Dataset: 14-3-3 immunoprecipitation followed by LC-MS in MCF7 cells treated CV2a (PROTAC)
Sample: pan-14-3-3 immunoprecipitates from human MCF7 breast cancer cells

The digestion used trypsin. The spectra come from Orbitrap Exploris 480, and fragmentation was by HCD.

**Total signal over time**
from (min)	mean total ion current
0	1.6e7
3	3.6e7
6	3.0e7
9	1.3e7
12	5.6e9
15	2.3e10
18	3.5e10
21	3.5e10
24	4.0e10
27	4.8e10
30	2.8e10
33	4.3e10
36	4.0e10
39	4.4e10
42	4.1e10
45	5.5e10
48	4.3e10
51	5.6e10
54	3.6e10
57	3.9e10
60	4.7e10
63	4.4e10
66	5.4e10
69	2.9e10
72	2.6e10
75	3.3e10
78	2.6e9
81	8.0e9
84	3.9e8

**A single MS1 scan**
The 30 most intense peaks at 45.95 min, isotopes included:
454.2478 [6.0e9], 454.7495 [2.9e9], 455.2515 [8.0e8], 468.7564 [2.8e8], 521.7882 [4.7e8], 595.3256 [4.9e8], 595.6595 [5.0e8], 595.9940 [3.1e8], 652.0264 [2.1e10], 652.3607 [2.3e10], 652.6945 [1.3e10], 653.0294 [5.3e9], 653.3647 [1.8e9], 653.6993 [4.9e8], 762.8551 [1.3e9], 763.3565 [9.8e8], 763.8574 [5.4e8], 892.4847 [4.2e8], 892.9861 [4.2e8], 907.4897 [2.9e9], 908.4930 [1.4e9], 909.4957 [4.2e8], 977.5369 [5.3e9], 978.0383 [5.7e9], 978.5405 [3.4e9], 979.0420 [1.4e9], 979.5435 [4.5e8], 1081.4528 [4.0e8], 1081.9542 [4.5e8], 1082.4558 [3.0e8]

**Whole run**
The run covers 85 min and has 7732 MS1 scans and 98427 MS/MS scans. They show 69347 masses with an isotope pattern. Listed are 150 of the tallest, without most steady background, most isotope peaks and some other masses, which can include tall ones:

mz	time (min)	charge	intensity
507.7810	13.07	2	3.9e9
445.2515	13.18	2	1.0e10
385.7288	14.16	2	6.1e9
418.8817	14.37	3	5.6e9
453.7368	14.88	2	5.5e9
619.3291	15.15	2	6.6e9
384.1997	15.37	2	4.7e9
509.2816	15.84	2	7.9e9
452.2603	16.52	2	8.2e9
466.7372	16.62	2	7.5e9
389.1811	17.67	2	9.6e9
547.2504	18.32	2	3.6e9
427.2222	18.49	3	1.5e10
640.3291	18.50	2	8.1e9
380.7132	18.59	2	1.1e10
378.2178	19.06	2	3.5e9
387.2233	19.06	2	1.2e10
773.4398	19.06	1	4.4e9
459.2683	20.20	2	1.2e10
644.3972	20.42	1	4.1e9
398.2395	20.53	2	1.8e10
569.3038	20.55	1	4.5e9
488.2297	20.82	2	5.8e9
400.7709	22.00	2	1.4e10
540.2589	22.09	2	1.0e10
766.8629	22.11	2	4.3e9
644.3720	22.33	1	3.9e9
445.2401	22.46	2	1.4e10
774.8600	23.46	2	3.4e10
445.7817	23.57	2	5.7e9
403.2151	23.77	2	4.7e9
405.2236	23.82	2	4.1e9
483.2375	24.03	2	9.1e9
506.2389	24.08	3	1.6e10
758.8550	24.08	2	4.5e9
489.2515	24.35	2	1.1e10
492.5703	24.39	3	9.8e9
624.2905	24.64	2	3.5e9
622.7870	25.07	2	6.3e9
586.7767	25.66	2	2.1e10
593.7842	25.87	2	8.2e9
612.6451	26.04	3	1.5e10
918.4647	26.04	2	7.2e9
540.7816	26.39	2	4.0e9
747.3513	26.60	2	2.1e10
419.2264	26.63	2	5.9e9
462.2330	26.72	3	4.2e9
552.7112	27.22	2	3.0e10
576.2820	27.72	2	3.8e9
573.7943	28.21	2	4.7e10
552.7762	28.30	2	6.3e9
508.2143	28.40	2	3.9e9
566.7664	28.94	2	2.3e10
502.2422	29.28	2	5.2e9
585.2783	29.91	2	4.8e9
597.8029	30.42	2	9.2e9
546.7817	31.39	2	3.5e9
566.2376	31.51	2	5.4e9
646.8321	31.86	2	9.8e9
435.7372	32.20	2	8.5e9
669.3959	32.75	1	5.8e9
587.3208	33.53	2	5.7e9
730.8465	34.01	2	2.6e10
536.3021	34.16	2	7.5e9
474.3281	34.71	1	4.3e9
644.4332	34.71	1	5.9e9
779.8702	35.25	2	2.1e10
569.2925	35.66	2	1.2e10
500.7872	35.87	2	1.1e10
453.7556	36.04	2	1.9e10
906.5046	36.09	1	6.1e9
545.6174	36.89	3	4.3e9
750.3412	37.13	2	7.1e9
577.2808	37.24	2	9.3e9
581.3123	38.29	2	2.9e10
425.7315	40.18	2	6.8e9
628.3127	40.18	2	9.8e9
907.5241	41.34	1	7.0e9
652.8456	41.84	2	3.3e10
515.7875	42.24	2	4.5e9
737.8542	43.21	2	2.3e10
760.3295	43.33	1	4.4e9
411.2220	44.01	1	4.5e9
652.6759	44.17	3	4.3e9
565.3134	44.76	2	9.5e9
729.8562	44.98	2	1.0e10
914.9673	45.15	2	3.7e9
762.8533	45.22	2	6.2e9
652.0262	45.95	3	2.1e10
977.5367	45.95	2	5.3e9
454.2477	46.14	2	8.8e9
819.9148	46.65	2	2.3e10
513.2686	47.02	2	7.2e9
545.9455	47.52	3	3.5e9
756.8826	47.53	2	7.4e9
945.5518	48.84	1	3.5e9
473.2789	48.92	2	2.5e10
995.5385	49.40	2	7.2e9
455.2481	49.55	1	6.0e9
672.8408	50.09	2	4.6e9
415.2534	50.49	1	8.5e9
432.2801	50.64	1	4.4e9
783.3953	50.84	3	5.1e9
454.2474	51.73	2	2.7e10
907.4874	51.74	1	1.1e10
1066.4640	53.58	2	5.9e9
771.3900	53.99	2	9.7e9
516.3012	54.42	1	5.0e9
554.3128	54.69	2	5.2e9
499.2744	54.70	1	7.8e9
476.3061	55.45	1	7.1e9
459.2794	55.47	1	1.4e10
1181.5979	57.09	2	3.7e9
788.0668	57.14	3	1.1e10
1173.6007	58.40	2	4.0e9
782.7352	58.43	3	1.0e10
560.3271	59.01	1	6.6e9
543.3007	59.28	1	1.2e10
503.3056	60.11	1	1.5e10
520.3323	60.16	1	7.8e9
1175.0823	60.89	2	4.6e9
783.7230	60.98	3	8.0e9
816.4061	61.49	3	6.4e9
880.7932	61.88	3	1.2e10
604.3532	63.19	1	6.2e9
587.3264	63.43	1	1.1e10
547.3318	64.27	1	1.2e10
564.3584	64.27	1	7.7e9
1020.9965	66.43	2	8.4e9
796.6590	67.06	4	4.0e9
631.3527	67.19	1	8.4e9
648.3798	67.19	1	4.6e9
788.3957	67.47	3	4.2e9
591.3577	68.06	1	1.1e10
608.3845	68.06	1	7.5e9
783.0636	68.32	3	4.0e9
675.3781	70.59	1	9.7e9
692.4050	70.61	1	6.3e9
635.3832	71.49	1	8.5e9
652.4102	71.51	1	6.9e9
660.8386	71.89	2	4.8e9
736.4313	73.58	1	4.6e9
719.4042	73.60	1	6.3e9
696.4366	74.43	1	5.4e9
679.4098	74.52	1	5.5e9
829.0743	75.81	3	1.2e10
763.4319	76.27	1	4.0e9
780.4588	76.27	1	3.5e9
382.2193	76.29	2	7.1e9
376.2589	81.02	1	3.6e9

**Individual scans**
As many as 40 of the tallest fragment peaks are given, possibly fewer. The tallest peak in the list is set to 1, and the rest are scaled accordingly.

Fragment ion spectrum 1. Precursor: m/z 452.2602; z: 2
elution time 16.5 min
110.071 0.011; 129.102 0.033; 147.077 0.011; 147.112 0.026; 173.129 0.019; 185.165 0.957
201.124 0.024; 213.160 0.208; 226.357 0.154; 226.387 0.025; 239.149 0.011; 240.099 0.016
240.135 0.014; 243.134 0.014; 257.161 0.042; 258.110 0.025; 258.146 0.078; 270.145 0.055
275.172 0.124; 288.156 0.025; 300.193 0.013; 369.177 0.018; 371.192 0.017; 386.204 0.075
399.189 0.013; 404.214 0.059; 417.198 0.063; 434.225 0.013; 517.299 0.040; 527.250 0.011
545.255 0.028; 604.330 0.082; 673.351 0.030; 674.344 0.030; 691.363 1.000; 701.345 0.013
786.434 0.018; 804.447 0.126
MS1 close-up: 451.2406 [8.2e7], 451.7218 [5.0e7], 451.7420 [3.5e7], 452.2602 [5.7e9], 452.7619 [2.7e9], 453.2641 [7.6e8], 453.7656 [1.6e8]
Ions assigned: {"y1 +K": 147.112, "y2 +Q": 275.172, "y3 +E": 404.214, "y4 +I": 517.299, "y5 +S": 604.330, "y6 +S": 691.363, "y7 +I": 804.447, "b2 +VI": 213.160, "b3 +S": 300.193, "y1-H2O": 129.102, "y2-H2O": 257.161, "y2-NH3": 258.146, "y3-H2O": 386.204, "y6-H2O": 673.351, "y7-H2O": 786.434, "a2": 185.165, "IS-CO internal": 173.129, "IS internal": 201.124, "EQ-H2O internal": 240.099, "IE internal": 243.134, "EQ internal": 258.110, "ISS-H2O internal": 270.145, "ISS internal": 288.156, "IEQ internal": 371.192, "SSIE internal": 417.198}
Proposed sequence: VISSIEQK
Probability: 0.50
Other possibilities: VLSSIEQK - 0.50
Leucine and isoleucine cannot be told apart here.
From: 14-3-3 protein beta/alpha (YWHAB, P31946) (or a close relative)

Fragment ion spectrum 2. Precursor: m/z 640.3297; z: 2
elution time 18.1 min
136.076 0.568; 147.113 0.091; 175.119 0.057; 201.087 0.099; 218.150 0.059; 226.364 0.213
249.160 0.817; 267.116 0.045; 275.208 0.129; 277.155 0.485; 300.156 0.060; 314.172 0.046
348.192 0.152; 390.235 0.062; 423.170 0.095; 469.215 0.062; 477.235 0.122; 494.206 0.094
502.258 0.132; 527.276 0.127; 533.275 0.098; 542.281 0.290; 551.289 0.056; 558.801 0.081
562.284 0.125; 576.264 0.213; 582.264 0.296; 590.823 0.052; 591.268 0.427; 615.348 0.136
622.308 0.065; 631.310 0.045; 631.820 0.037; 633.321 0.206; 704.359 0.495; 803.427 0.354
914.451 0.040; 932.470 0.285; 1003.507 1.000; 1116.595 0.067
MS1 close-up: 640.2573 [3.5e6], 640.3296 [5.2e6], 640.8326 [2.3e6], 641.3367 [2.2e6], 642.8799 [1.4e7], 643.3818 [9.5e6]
Ions assigned: {"y1 +K": 147.113, "y2 +K": 275.208, "y3 +D": 390.235, "y5 +GD": 562.284, "y6 +A": 633.321, "y7 +A": 704.359, "y8 +V": 803.427, "y9 +E": 932.470, "y10 +A": 1003.507, "y10²⁺": 502.258, "y11 +L": 1116.595, "y11²⁺": 558.801, "b2 +YL": 277.155, "b3 +A": 348.192, "b4 +E": 477.235, "y9-H2O": 914.451, "a2": 249.160, "precursor-NH3²⁺": 631.820, "AE internal": 201.087, "AEV internal": 300.156, "LAE internal": 314.172, "immonium Y": 136.076}
Proposed sequence: YLAEVAAGDDKK
Probability: 0.99
From: 14-3-3 protein zeta/delta (YWHAZ, P63104)

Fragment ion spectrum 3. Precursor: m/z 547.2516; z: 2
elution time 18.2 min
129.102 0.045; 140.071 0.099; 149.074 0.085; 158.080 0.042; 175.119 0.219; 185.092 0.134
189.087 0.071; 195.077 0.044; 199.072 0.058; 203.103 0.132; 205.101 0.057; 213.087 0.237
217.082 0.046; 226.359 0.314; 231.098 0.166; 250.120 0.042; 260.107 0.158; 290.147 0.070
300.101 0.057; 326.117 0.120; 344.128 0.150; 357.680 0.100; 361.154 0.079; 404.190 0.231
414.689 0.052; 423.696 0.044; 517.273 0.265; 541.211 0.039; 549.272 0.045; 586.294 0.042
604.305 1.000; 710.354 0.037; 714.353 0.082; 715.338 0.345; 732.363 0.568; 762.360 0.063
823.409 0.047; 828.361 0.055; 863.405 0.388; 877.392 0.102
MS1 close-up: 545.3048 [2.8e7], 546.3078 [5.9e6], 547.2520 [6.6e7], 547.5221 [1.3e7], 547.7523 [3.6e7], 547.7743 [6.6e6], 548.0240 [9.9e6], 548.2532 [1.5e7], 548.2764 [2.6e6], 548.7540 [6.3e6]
Ions assigned: {"y1 +R": 175.119, "y2 +D": 290.147, "y3 +N": 404.190, "y4 +L": 517.273, "y5 +S": 604.305, "y6 +Q": 732.363, "y7 +M": 863.405, "b2 +ET": 231.098, "y5-H2O": 586.294, "y6-H2O": 714.353, "y6-NH3": 715.338, "y6-H2O²⁺": 357.680, "y7-NH3²⁺": 423.696, "b2-H2O": 213.087, "b3-H2O": 344.128, "a2": 203.103, "MQ internal": 260.107, "TMQ internal": 361.154}
Proposed sequence: ETMQSLNDR
Probability: 0.99
From: Keratin, type I cytoskeletal 18 (KRT18, P05783) (or a close relative)

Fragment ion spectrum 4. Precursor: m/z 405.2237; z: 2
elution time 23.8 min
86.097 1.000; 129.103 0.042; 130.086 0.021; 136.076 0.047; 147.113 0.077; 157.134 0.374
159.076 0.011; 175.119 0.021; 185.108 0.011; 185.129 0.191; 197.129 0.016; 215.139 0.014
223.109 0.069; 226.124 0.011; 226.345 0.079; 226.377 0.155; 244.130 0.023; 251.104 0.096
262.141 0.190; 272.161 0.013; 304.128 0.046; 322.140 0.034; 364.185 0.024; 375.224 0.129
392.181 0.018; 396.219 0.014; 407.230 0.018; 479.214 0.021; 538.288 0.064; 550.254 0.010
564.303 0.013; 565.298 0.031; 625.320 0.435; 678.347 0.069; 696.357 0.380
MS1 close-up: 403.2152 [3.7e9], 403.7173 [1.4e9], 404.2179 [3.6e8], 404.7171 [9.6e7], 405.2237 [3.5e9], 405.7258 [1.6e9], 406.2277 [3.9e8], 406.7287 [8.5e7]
Ions assigned: {"y1 +K": 147.113, "y2 +D": 262.141, "y3 +L": 375.224, "y4 +Y": 538.288, "y5 +S": 625.320, "y6 +A": 696.357, "b2 +LA": 185.129, "b3 +S": 272.161, "y1-H2O": 129.103, "y1-NH3": 130.086, "y2-H2O": 244.130, "y6-H2O": 678.347, "a2": 157.134, "precursor-H2O²⁺": 396.219, "AS internal": 159.076, "SY-CO internal": 223.109, "SY internal": 251.104, "ASY-H2O internal": 304.128, "ASY internal": 322.140, "SYL internal": 364.185, "YLD internal": 392.181, "SYLD internal": 479.214, "immonium L/I": 86.097, "immonium Y": 136.076}
Proposed sequence: LASYLDK
Probability: 0.99
From: Keratin, type I cytoskeletal 19 (KRT19, P08727) (or a close relative)

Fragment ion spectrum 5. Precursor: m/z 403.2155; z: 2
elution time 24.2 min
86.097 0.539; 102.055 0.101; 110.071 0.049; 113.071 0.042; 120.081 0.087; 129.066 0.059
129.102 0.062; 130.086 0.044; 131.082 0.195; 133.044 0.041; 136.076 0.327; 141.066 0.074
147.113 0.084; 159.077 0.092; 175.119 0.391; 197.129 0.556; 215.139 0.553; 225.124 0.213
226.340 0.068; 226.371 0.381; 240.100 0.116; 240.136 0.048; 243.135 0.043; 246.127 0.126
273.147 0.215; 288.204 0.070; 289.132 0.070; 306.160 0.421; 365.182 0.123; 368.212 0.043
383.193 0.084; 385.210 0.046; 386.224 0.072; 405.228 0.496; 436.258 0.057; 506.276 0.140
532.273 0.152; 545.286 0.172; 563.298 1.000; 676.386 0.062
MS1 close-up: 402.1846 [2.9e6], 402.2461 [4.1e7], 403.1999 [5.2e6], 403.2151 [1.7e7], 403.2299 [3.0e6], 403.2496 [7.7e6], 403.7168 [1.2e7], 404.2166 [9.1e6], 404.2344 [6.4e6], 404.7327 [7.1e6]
Ions assigned: {"y1 +R": 175.119, "y2 +M": 306.160, "y3 +V": 405.228, "y4 +T": 506.276, "y5 +G": 563.298, "y6 +L": 676.386, "b2 +EL": 243.135, "y2-NH3": 289.132, "y5-H2O": 545.286, "y5-H2O²⁺": 273.147, "b2-H2O": 225.124, "b4-H2O": 383.193, "a1": 102.055, "a2": 215.139, "GT-CO internal": 131.082, "GT-H2O internal": 141.066, "GT internal": 159.077, "immonium L/I": 86.097}
Proposed sequence: ELGTVMR
Probability: 0.99
From: Calmodulin-1 (CALM1, P0DP23) (or a close relative)

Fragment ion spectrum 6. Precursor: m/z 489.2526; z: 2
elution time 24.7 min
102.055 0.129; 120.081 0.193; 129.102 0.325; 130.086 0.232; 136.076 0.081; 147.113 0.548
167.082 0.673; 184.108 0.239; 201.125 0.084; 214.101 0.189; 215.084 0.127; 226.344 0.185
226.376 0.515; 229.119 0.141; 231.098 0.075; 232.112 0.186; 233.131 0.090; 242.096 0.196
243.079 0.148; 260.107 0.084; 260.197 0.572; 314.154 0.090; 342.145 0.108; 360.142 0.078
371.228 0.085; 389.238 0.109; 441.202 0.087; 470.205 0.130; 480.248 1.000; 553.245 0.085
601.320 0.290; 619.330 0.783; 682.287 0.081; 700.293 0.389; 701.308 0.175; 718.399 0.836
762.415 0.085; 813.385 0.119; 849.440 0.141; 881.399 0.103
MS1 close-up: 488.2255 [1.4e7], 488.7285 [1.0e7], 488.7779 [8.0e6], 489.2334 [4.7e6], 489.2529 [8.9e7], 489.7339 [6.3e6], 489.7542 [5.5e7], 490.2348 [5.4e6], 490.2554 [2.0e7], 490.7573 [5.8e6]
Ions assigned: {"y1 +K": 147.113, "y2 +L": 260.197, "y3 +E": 389.238, "y5 +ET": 619.330, "y6 +V": 718.399, "y7 +M": 849.440, "b2 +QM": 260.107, "y1-H2O": 129.102, "y1-NH3": 130.086, "y3-H2O": 371.228, "y5-H2O": 601.320, "b2-H2O": 242.096, "b2-NH3": 243.079, "b3-NH3": 342.145, "b4-H2O": 470.205, "b6-H2O": 700.293, "b7-H2O": 813.385, "a2": 232.112, "precursor-H2O²⁺": 480.248, "VE-CO internal": 201.125, "VE internal": 229.119, "ET internal": 231.098, "ETE internal": 360.142, "immonium E": 102.055}
Proposed sequence: QMVETELK
Probability: 0.99
From: 14-3-3 protein epsilon (YWHAE, P62258)

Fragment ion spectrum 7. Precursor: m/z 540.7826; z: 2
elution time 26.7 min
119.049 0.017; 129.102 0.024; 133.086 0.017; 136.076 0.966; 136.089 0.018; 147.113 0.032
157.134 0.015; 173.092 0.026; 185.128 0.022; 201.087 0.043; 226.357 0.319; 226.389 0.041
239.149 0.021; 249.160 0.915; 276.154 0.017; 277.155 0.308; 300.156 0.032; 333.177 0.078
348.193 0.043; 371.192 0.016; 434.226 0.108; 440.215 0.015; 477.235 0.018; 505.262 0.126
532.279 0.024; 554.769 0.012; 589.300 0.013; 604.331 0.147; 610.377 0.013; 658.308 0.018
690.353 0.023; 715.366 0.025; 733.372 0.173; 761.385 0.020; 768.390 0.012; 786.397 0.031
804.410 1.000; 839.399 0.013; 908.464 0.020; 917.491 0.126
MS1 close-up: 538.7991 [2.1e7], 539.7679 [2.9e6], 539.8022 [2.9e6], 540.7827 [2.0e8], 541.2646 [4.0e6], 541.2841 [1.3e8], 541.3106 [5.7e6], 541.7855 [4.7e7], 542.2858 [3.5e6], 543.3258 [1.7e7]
Ions assigned: {"y1 +K": 147.113, "y2 +E": 276.154, "y3 +G": 333.177, "y4 +T": 434.226, "y5 +A": 505.262, "y6 +V": 604.331, "y7 +E": 733.372, "y8 +A": 804.410, "y9 +L": 917.491, "b2 +YL": 277.155, "b3 +A": 348.193, "b4 +E": 477.235, "y1-H2O": 129.102, "y7-H2O": 715.366, "y8-H2O": 786.397, "a2": 249.160, "LA-CO internal": 157.134, "AT internal": 173.092, "LA internal": 185.128, "AE internal": 201.087, "AEV internal": 300.156, "AEVA internal": 371.192, "immonium Y": 136.076}
Proposed sequence: YLAEVATGEK
Probability: 0.99
From: 14-3-3 protein gamma (YWHAG, P61981)

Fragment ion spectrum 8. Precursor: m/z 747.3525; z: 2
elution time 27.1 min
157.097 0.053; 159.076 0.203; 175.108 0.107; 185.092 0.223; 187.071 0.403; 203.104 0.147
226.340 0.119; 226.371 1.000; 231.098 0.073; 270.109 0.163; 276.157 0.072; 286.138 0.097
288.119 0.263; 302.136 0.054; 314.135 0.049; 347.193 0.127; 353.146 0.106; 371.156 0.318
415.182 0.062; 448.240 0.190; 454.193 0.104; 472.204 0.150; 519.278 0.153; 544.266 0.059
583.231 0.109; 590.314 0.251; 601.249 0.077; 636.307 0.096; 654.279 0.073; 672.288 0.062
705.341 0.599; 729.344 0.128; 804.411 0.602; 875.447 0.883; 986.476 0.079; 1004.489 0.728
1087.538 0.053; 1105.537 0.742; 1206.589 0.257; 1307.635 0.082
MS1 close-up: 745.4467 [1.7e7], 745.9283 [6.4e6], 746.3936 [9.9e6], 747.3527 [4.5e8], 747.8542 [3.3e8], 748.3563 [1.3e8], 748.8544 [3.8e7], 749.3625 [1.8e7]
Ions assigned: {"y2 +EK": 276.157, "y3 +A": 347.193, "y4 +T": 448.240, "y5 +A": 519.278, "y6 +A": 590.314, "y7 +D": 705.341, "y8 +V": 804.411, "y9 +A": 875.447, "y10 +E": 1004.489, "y11 +T": 1105.537, "y12 +T": 1206.589, "y13 +T": 1307.635, "b2 +GE": 187.071, "b3 +T": 288.119, "y10-H2O": 986.476, "y11-H2O²⁺": 544.266, "b3-H2O": 270.109, "b4-H2O": 371.156, "b5-H2O": 472.204, "b6-H2O": 601.249, "b7-H2O": 672.288, "a2": 159.076, "TT-CO internal": 175.108, "TT-H2O internal": 185.092, "TT internal": 203.104, "ET internal": 231.098, "AVD internal": 286.138, "TEA internal": 302.136, "EAVD internal": 415.182}
Proposed sequence: GETTTEAVDAATAEK
Probability: 0.99
From: Immunoglobulin G-binding protein G (spg, P06654, Streptococcus sp.), a common contaminant

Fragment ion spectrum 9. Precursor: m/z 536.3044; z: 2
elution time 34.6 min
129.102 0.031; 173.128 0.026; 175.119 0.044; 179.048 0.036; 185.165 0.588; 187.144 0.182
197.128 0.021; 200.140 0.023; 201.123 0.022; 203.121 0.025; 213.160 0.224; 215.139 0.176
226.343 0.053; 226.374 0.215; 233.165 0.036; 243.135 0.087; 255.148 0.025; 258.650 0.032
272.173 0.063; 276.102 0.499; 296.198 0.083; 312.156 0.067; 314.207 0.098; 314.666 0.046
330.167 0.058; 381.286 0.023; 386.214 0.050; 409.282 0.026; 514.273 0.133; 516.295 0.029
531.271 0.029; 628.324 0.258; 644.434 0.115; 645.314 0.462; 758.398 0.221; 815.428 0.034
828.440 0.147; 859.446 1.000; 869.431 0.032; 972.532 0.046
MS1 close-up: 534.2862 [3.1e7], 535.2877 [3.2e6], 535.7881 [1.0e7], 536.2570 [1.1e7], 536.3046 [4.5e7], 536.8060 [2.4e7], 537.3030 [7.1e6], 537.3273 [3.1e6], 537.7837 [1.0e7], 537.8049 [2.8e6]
Ions assigned: {"y1 +R": 175.119, "y2 +P": 272.173, "y3 +N": 386.214, "y4 +Q": 514.273, "y5 +M": 645.314, "y6 +I": 758.398, "y7 +T": 859.446, "y8 +I": 972.532, "b2 +VI": 213.160, "b3 +T": 314.207, "y2-NH3": 255.148, "b3-H2O": 296.198, "b4-H2O": 409.282, "a2": 185.165, "IT-CO internal": 187.144, "IT-H2O internal": 197.128, "IT internal": 215.139}
Proposed sequence: VITIMQNPR
Probability: 0.99
From: Small ribosomal subunit protein uS13 (RPS18, P62269)
Probable second peptide in the scan: LESLPPQMR/2 at m/z 535.79, with b2 243.135, b3 330.167, y4 531.271, y5 628.324, y7 828.440

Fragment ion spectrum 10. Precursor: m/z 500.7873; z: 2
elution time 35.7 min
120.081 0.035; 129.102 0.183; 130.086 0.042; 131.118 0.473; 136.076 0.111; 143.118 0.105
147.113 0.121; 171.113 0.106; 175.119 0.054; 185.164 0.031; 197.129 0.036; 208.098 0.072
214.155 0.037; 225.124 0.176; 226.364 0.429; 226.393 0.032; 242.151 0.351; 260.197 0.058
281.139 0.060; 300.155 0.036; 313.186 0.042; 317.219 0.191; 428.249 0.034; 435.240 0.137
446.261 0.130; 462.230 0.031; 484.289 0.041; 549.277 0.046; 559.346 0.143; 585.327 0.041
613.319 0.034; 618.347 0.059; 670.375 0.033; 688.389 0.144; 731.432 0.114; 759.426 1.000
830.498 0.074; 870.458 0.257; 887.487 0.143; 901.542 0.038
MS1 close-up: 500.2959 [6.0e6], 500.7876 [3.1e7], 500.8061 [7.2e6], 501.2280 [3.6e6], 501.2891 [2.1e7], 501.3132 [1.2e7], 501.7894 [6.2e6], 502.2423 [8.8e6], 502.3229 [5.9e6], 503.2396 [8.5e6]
Ions assigned: {"y1 +K": 147.113, "y2 +L": 260.197, "y3 +G": 317.219, "y4 +E": 446.261, "y5 +I": 559.346, "y6 +E": 688.389, "y7 +A": 759.426, "y8 +Q": 887.487, "b2 +LQ": 242.151, "b3 +A": 313.186, "y1-H2O": 129.102, "y1-NH3": 130.086, "y4-H2O": 428.249, "y6-H2O": 670.375, "y8-NH3": 870.458, "y8-H2O²⁺": 435.240, "b2-NH3": 225.124, "a2": 214.155, "GL-CO internal": 143.118, "GL internal": 171.113, "IEG internal": 300.155}
Proposed sequence: LQAEIEGLK
Probability: 0.99
From: Keratin, type II cytoskeletal 8 (KRT8, P05787) (or a close relative)

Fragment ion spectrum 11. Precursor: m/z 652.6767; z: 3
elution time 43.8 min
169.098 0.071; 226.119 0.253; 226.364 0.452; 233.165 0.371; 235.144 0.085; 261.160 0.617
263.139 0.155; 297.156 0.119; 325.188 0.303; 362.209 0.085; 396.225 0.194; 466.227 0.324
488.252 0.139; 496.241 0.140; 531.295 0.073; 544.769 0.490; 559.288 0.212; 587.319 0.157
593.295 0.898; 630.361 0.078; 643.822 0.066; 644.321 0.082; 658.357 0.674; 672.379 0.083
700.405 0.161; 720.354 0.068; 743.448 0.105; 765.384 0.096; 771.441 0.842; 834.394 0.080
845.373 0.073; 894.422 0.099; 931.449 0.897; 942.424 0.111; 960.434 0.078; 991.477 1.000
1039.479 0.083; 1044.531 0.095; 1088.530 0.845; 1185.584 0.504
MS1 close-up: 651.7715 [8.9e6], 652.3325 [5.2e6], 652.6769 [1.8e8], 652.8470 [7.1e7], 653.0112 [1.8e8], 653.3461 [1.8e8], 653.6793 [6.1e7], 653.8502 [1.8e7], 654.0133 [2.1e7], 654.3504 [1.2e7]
Ions assigned: {"y6": 765.384, "y7 +E": 894.422, "y8 +P": 991.477, "y8²⁺": 496.241, "y9 +P": 1088.530, "y9²⁺": 544.769, "y10 +P": 1185.584, "y10²⁺": 593.295, "b2 +AP": 169.098, "b3 +Q": 297.156, "b4 +V": 396.225, "b5 +Y": 559.288, "b6 +V": 658.357, "b7 +L": 771.441, "a5": 531.295, "a6": 630.361, "a7": 743.448, "PQ internal": 226.119, "VY-CO internal": 235.144, "VY internal": 263.139, "PQV internal": 325.188, "VYV internal": 362.209, "PQVY internal": 488.252, "PQVYV internal": 587.319, "PQVYVL internal": 700.405}
Proposed sequence: APQVYVLPPPEEEMTKK
Probability: 0.99
Probable second peptide in the scan: FLIPNASQAESK/2 at m/z 652.85, with b2 261.160, y7 720.354, y8 834.394, y9 931.449, y10 1044.531

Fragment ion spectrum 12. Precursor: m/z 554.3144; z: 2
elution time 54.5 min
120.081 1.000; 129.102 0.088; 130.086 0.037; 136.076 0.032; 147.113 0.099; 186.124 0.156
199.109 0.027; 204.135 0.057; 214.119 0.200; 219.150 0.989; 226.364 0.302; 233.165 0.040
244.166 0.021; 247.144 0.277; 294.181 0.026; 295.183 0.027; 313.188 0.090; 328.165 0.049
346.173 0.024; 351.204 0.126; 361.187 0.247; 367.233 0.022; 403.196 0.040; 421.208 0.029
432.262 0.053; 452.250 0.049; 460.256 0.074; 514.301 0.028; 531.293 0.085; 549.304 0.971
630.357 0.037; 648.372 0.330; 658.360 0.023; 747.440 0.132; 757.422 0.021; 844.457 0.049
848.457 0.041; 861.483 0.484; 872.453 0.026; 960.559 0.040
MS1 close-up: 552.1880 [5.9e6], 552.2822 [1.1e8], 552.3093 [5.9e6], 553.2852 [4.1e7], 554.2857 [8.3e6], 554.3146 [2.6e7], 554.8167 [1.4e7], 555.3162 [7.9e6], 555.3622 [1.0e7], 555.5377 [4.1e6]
Ions assigned: {"y1 +K": 147.113, "y2 +G": 204.135, "y3 +F": 351.204, "y4 +T": 452.250, "y5 +P": 549.304, "y6 +V": 648.372, "y7 +V": 747.440, "y8 +N": 861.483, "y9 +V": 960.559, "b2 +FV": 247.144, "b3 +N": 361.187, "b4 +V": 460.256, "b7 +VPT": 757.422, "y1-H2O": 129.102, "y1-NH3": 130.086, "y2-H2O": 186.124, "y5-H2O": 531.293, "y6-H2O": 630.357, "y8-NH3": 844.457, "a2": 219.150, "a4": 432.262, "PT internal": 199.109, "VN internal": 214.119, "VNV internal": 313.188, "PTFG internal": 403.196, "immonium F": 120.081}
Proposed sequence: FVNVVPTFGK
Probability: 0.99
From: Ubiquitin-like FUBI-ribosomal protein eS30 fusion protein (FAU, P62861)

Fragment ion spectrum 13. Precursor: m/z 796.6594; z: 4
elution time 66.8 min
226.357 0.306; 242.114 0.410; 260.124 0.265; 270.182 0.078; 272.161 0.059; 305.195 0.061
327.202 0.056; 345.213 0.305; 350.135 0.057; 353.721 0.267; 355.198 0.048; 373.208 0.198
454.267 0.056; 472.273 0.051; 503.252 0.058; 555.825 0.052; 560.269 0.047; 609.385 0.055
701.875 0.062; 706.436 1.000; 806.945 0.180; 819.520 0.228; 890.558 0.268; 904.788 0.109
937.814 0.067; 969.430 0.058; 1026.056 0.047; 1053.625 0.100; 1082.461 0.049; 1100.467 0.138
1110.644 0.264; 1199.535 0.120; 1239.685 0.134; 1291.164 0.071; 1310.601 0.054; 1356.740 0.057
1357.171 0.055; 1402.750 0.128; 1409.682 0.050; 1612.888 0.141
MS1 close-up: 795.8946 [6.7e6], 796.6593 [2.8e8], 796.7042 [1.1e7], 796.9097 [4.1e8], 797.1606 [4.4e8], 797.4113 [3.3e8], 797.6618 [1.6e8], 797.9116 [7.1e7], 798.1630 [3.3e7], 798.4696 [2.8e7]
Ions assigned: {"y5": 609.385, "y5²⁺": 305.195, "y6 +P": 706.436, "y6²⁺": 353.721, "y7 +L": 819.520, "y8 +A": 890.558, "y9 +Y": 1053.625, "y10 +G": 1110.644, "y10²⁺": 555.825, "y11 +E": 1239.685, "y12 +Y": 1402.750, "y12²⁺": 701.875, "y14 +PI": 1612.888, "y14²⁺": 806.945, "y18²⁺": 1026.056, "y24²⁺": 1291.164, "y26³⁺ +VM": 937.814, "b3 +TTG": 260.124, "b4 +I": 373.208, "b5 +V": 472.273, "b3-H2O": 242.114, "b4-H2O": 355.198, "b5-H2O": 454.267, "a4": 345.213, "GIV internal": 270.182, "TGI internal": 272.161, "YEG internal": 350.135, "PIYE internal": 503.252, "PIYEG internal": 560.269}
Proposed sequence: TTGIVMDSGDGVTHTVPIYEGYALPHAILR
Probability: 0.99
From: Actin, cytoplasmic 2 (ACTG1, P63261) (or a close relative)

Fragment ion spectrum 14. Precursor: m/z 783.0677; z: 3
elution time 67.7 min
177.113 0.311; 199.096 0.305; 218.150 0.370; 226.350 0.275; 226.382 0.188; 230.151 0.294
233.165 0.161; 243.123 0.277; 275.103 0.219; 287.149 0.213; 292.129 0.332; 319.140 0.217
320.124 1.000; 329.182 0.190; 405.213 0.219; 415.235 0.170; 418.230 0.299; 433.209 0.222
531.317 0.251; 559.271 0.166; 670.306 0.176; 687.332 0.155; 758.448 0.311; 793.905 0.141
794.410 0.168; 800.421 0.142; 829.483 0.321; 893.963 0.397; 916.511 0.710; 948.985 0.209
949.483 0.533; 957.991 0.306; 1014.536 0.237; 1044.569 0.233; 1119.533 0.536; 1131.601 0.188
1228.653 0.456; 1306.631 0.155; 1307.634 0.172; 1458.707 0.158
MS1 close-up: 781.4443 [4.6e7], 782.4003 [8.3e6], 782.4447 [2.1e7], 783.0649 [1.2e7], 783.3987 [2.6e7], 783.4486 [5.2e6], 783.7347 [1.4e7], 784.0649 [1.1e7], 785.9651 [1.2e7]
Ions assigned: {"y2 +AK": 218.150, "y4 +AE": 418.230, "y5 +L": 531.317, "y7 +NL": 758.448, "y8 +A": 829.483, "y9 +S": 916.511, "y10 +Q": 1044.569, "y11 +S": 1131.601, "y12 +P": 1228.653, "y14 +DD": 1458.707, "y15²⁺ +K": 793.905, "y17²⁺ +SL": 893.963, "y18²⁺ +Q": 957.991, "y19²⁺ +I": 1014.536, "b3 +N[+0.9840]GF": 320.124, "b4 +I": 433.209, "b10": 1119.533, "y3-H2O": 329.182, "y18-H2O²⁺": 948.985, "y18-NH3²⁺": 949.483, "a3": 292.129, "a4": 405.213, "y15²⁺ iso1": 794.410}
Proposed sequence: N[+0.9840]GFIQSLKDDPSQSANLLAEAK
Probability: 0.90
From: Immunoglobulin G-binding protein A (spa, P38507, Staphylococcus aureus), a common contaminant

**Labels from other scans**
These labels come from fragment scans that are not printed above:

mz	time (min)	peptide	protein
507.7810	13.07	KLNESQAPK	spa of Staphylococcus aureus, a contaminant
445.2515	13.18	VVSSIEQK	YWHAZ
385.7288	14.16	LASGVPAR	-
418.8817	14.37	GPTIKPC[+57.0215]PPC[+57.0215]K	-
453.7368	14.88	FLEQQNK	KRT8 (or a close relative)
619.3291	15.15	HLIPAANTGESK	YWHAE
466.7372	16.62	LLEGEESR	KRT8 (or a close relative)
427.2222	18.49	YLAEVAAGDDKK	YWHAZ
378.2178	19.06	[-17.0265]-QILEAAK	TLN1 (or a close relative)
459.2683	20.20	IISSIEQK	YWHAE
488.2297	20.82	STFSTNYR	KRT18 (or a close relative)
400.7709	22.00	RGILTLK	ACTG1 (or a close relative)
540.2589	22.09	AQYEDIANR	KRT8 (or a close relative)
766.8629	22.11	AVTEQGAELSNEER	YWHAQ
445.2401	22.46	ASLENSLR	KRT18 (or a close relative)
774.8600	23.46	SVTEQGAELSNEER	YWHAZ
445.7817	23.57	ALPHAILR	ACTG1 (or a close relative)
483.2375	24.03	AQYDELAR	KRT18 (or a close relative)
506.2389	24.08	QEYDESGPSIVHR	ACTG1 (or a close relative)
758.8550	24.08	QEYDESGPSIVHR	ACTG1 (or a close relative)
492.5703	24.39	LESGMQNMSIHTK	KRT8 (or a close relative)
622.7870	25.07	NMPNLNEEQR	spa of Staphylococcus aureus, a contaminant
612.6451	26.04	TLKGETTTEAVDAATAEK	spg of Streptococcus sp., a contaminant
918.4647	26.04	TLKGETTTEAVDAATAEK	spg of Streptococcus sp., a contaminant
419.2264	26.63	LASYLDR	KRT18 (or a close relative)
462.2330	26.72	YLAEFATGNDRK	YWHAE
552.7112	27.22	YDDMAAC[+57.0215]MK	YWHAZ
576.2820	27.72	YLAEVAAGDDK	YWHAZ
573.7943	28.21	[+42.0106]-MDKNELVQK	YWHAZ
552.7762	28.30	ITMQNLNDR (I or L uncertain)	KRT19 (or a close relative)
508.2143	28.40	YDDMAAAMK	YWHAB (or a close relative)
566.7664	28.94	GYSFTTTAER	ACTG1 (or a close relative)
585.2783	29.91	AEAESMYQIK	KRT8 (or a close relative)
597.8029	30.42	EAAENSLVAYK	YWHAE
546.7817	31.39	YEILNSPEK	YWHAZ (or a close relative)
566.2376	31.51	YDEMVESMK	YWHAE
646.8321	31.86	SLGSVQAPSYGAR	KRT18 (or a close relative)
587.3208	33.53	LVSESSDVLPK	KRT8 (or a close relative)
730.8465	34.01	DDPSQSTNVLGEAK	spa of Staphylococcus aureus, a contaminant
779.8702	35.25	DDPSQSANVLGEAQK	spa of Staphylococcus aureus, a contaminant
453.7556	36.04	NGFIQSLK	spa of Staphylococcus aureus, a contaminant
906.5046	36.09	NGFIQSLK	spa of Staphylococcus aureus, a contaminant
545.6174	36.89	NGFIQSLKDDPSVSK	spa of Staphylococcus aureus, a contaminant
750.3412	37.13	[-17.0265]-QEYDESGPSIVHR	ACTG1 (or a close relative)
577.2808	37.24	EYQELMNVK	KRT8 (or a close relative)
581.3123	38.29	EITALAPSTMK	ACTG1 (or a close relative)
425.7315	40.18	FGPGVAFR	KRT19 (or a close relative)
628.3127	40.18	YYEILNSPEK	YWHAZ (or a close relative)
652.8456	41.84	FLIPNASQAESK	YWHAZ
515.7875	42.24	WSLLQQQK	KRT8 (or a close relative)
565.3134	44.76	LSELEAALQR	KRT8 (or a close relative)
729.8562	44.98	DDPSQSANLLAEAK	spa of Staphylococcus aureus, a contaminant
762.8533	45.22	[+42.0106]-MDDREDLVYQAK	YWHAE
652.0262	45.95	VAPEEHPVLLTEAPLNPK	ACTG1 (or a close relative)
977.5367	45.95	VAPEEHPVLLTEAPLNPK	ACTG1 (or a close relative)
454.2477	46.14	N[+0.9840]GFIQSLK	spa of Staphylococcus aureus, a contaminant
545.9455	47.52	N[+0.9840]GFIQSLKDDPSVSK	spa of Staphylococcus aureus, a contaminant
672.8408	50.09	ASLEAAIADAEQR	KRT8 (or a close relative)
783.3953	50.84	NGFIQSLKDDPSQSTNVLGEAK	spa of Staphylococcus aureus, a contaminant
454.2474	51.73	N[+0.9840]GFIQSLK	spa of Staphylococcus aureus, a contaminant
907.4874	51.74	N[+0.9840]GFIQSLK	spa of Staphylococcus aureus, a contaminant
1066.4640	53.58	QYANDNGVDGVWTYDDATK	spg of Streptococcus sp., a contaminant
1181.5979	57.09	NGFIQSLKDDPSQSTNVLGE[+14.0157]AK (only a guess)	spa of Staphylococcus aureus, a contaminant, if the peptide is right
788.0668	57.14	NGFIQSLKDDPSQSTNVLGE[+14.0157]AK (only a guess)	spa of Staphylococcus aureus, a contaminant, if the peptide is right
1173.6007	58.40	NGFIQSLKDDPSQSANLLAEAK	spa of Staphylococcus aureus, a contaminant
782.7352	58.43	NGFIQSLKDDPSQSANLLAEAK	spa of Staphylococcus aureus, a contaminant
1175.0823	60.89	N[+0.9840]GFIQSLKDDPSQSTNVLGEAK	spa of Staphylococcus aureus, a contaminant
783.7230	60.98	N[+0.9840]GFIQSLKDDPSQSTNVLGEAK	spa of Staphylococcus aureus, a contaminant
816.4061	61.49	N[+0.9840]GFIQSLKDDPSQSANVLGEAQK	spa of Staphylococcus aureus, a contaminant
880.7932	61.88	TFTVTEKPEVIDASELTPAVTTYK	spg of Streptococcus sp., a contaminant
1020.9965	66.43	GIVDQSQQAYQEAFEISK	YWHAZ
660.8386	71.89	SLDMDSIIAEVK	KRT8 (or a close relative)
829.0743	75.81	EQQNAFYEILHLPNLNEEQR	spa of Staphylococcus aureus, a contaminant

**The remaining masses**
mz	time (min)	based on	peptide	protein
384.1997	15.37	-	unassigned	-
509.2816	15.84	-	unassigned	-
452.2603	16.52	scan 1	VISSIEQK (I or L uncertain)	YWHAB (or a close relative)
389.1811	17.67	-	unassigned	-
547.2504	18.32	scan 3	ETMQSLNDR	KRT18 (or a close relative)
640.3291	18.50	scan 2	YLAEVAAGDDKK	YWHAZ
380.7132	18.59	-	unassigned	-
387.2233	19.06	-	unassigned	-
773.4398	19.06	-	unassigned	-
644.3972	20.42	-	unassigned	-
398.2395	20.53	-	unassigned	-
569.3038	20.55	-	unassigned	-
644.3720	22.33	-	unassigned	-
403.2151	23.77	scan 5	ELGTVMR	CALM1 (or a close relative)
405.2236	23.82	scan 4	LASYLDK	KRT19 (or a close relative)
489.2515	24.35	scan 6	QMVETELK	YWHAE
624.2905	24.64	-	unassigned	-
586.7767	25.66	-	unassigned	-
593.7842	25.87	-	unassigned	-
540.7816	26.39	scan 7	YLAEVATGEK	YWHAG
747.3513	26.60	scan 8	GETTTEAVDAATAEK	spg of Streptococcus sp., a contaminant
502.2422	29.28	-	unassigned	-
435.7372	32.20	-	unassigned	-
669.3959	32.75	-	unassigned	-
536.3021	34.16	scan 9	VITIMQNPR	RPS18
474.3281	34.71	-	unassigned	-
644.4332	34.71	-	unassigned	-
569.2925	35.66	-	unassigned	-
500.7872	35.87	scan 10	LQAEIEGLK	KRT8 (or a close relative)
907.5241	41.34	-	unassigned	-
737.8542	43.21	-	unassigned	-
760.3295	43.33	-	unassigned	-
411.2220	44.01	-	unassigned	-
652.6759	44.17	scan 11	APQVYVLPPPEEEMTKK	-
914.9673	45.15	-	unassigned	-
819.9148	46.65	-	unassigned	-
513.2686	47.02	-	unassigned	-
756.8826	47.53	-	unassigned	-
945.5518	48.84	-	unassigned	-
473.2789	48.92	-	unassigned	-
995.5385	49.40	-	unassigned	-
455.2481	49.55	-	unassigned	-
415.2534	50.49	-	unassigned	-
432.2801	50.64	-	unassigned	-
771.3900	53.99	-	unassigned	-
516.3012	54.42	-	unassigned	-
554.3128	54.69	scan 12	FVNVVPTFGK	FAU
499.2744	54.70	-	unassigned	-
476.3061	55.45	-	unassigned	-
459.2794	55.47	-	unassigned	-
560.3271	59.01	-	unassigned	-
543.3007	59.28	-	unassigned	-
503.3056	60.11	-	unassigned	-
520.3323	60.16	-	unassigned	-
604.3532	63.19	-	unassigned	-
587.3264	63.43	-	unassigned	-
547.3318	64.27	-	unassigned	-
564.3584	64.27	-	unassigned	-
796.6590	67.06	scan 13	TTGIVMDSGDGVTHTVPIYEGYALPHAILR	ACTG1 (or a close relative)
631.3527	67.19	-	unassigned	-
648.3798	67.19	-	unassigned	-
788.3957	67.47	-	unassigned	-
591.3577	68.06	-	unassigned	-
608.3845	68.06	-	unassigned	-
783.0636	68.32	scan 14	N[+0.9840]GFIQSLKDDPSQSANLLAEAK	spa of Staphylococcus aureus, a contaminant
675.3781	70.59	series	likely a PEG-type polymer or detergent, in a series with steps of C2H4O	-
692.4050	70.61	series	likely a PEG-type polymer or detergent, in a series with steps of C2H4O	-
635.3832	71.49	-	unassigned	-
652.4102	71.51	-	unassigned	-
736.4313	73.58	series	likely a PEG-type polymer or detergent, in a series with steps of C2H4O	-
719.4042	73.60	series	likely a PEG-type polymer or detergent, in a series with steps of C2H4O	-
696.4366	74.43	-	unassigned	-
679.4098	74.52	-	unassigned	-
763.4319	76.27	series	likely a PEG-type polymer or detergent, in a series with steps of C2H4O	-
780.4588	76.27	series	likely a PEG-type polymer or detergent, in a series with steps of C2H4O	-
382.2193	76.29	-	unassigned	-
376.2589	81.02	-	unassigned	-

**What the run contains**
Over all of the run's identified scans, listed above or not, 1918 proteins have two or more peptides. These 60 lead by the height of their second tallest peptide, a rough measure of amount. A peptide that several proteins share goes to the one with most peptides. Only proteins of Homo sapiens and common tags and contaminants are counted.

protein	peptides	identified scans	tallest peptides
14-3-3 protein zeta/delta (YWHAZ, P63104)	68	793	4.7e10 3.4e10 3.3e10
Actin, cytoplasmic 2 (ACTG1, P63261)	122	943	3.4e10 2.9e10 2.3e10
Immunoglobulin G-binding protein A (spa, P38507, Staphylococcus aureus), a common contaminant	123	1122	2.7e10 2.6e10 2.1e10
Immunoglobulin G-binding protein G (spg, P06654, Streptococcus sp.), a common contaminant	51	486	2.1e10 1.5e10 1.2e10
14-3-3 protein epsilon (YWHAE, P62258)	54	529	1.2e10 1.1e10 9.2e9
Keratin, type II cytoskeletal 8 (KRT8, P05787)	69	459	1.2e10 1.1e10 1.0e10
Keratin, type I cytoskeletal 18 (KRT18, P05783)	55	402	1.4e10 9.8e9 9.1e9
Keratin, type I cytoskeletal 19 (KRT19, P08727)	64	320	6.8e9 6.3e9 4.1e9
Small ribosomal subunit protein uS13 (RPS18, P62269)	19	71	7.5e9 5.7e9 2.7e9
14-3-3 protein beta/alpha (YWHAB, P31946)	14	56	8.2e9 3.9e9 3.3e9
Calmodulin-1 (CALM1, P0DP23)	21	127	4.7e9 2.6e9 1.9e9
14-3-3 protein theta (YWHAQ, P27348)	20	111	4.3e9 2.6e9 1.9e9
Myosin light polypeptide 6 (MYL6, P60660)	17	86	4.7e9 2.3e9 2.2e9
14-3-3 protein gamma (YWHAG, P61981)	21	75	4.0e9 1.9e9 1.6e9
ADP/ATP translocase 2 (SLC25A5, P05141)	33	88	1.8e9 1.7e9 1.2e9
Myosin-9 (MYH9, P35579)	170	609	1.6e9 1.4e9 1.2e9
Myosin-14 (MYH14, Q7Z406)	154	588	1.4e9 1.3e9 1.1e9
Gelsolin (GSN, P06396)	65	151	1.7e9 1.3e9 1.2e9
Myosin regulatory light chain 12A (MYL12A, P19105) (or a close relative)	16	75	1.5e9 1.2e9 1.1e9
Heat shock protein beta-1 (HSPB1, P04792)	23	68	1.2e9 1.2e9 5.4e8
Unconventional myosin-VI (MYO6, Q9UM54)	134	430	1.3e9 1.1e9 1.1e9
Serine/threonine-protein phosphatase PGAM5, mitochondrial (PGAM5, Q96HS1)	22	67	1.4e9 1.1e9 6.5e8
Small ribosomal subunit protein uS14 (RPS29, P62273)	7	38	3.4e9 1.1e9 4.5e8
Unconventional myosin-Ib (MYO1B, O43795)	99	287	1.1e9 9.7e8 8.3e8
Elongation factor 1-alpha 1 (EEF1A1, P68104) (or a close relative)	26	72	1.4e9 8.9e8 7.1e8
Tubulin beta-4B chain (TUBB4B, P68371)	35	130	1.1e9 7.6e8 5.9e8
Tubulin alpha-1A chain (TUBA1A, Q71U36) (or a close relative)	34	100	8.2e8 7.4e8 6.6e8
Unconventional myosin-Ic (MYO1C, O00159)	73	194	8.7e8 7.3e8 6.2e8
Tropomyosin alpha-1 chain (TPM1, P09493)	21	43	8.3e8 6.7e8 3.3e8
Histone H2A.Z (H2AZ1, P0C0S5) (or a close relative)	4	5	9.7e8 6.5e8 2.5e7
Small ribosomal subunit protein eS17 (RPS17, P08708)	10	27	9.7e8 6.2e8 4.4e8
Ubiquitin-like FUBI-ribosomal protein eS30 fusion protein (FAU, P62861)	5	15	5.2e9 6.2e8 9.4e7
Kinesin-1 heavy chain (KIF5B, P33176)	55	153	6.5e8 6.1e8 4.1e8
Drebrin (DBN1, Q16643)	33	80	7.6e8 5.9e8 3.9e8
Histone H4 (H4C1, P62805)	12	22	5.8e8 5.6e8 3.9e8
Filamin-A (FLNA, P21333)	129	345	6.9e8 5.2e8 4.8e8
Tropomodulin-3 (TMOD3, Q9NYL9)	24	82	8.4e8 5.2e8 5.0e8
Nucleophosmin (NPM1, P06748)	8	23	5.5e8 4.8e8 2.0e8
Filamin-B (FLNB, O75369)	122	308	8.6e8 4.2e8 3.5e8
Large ribosomal subunit protein uL14 (RPL23, P62829)	7	17	4.8e8 4.2e8 3.3e8
Keratin, type I cytoskeletal 10 (KRT10, P13645), a common contaminant	24	68	5.8e8 4.1e8 3.1e8
Small ribosomal subunit protein uS15 (RPS13, P62277)	15	30	6.8e8 4.0e8 3.8e8
Unconventional myosin-Vc (MYO5C, Q9NQX4)	112	258	5.9e8 3.9e8 3.8e8
14-3-3 protein eta (YWHAH, Q04917)	12	25	4.7e8 3.9e8 2.8e8
Large ribosomal subunit protein eL43 (RPL37A, P61513)	8	22	6.1e8 3.9e8 6.8e7
Myosin-10 (MYH10, P35580)	109	278	4.1e8 3.8e8 3.1e8
Large ribosomal subunit protein uL29 (RPL35, P42766)	6	14	1.3e9 3.8e8 1.7e8
Small ribosomal subunit protein uS9 (RPS16, P62249)	10	26	4.9e8 3.7e8 3.3e8
F-actin-capping protein subunit beta (CAPZB, P47756)	25	58	4.0e8 3.6e8 2.9e8
Tropomyosin alpha-4 chain (TPM4, P67936)	23	47	1.5e9 3.6e8 3.1e8
Casein kinase I isoform alpha (CSNK1A1, P48729)	18	59	3.8e8 3.5e8 3.4e8
Histone H2B type 1-D (H2BC5, P58876) (or a close relative)	8	14	1.3e9 3.5e8 2.2e8
Heat shock cognate 71 kDa protein (HSPA8, P11142)	32	90	5.0e8 3.3e8 2.7e8
Isoform 2 of Tropomyosin alpha-3 chain (TPM3, P06753-2)	16	41	5.7e8 3.3e8 2.6e8
Serine/arginine repetitive matrix protein 2 (SRRM2, Q9UQ35)	77	183	3.4e8 3.2e8 2.9e8
F-actin-capping protein subunit alpha-1 (CAPZA1, P52907)	16	53	5.0e8 3.2e8 2.7e8
Small ribosomal subunit protein uS3 (RPS3, P23396)	17	36	3.3e8 3.2e8 2.0e8
Unconventional myosin-Id (MYO1D, O94832)	72	154	4.2e8 3.1e8 2.7e8
La-related protein 1 (LARP1, Q6PKG0)	48	91	3.2e8 3.1e8 2.6e8
Kinesin light chain 2 (KLC2, Q9H0B6)	40	82	3.7e8 3.1e8 2.0e8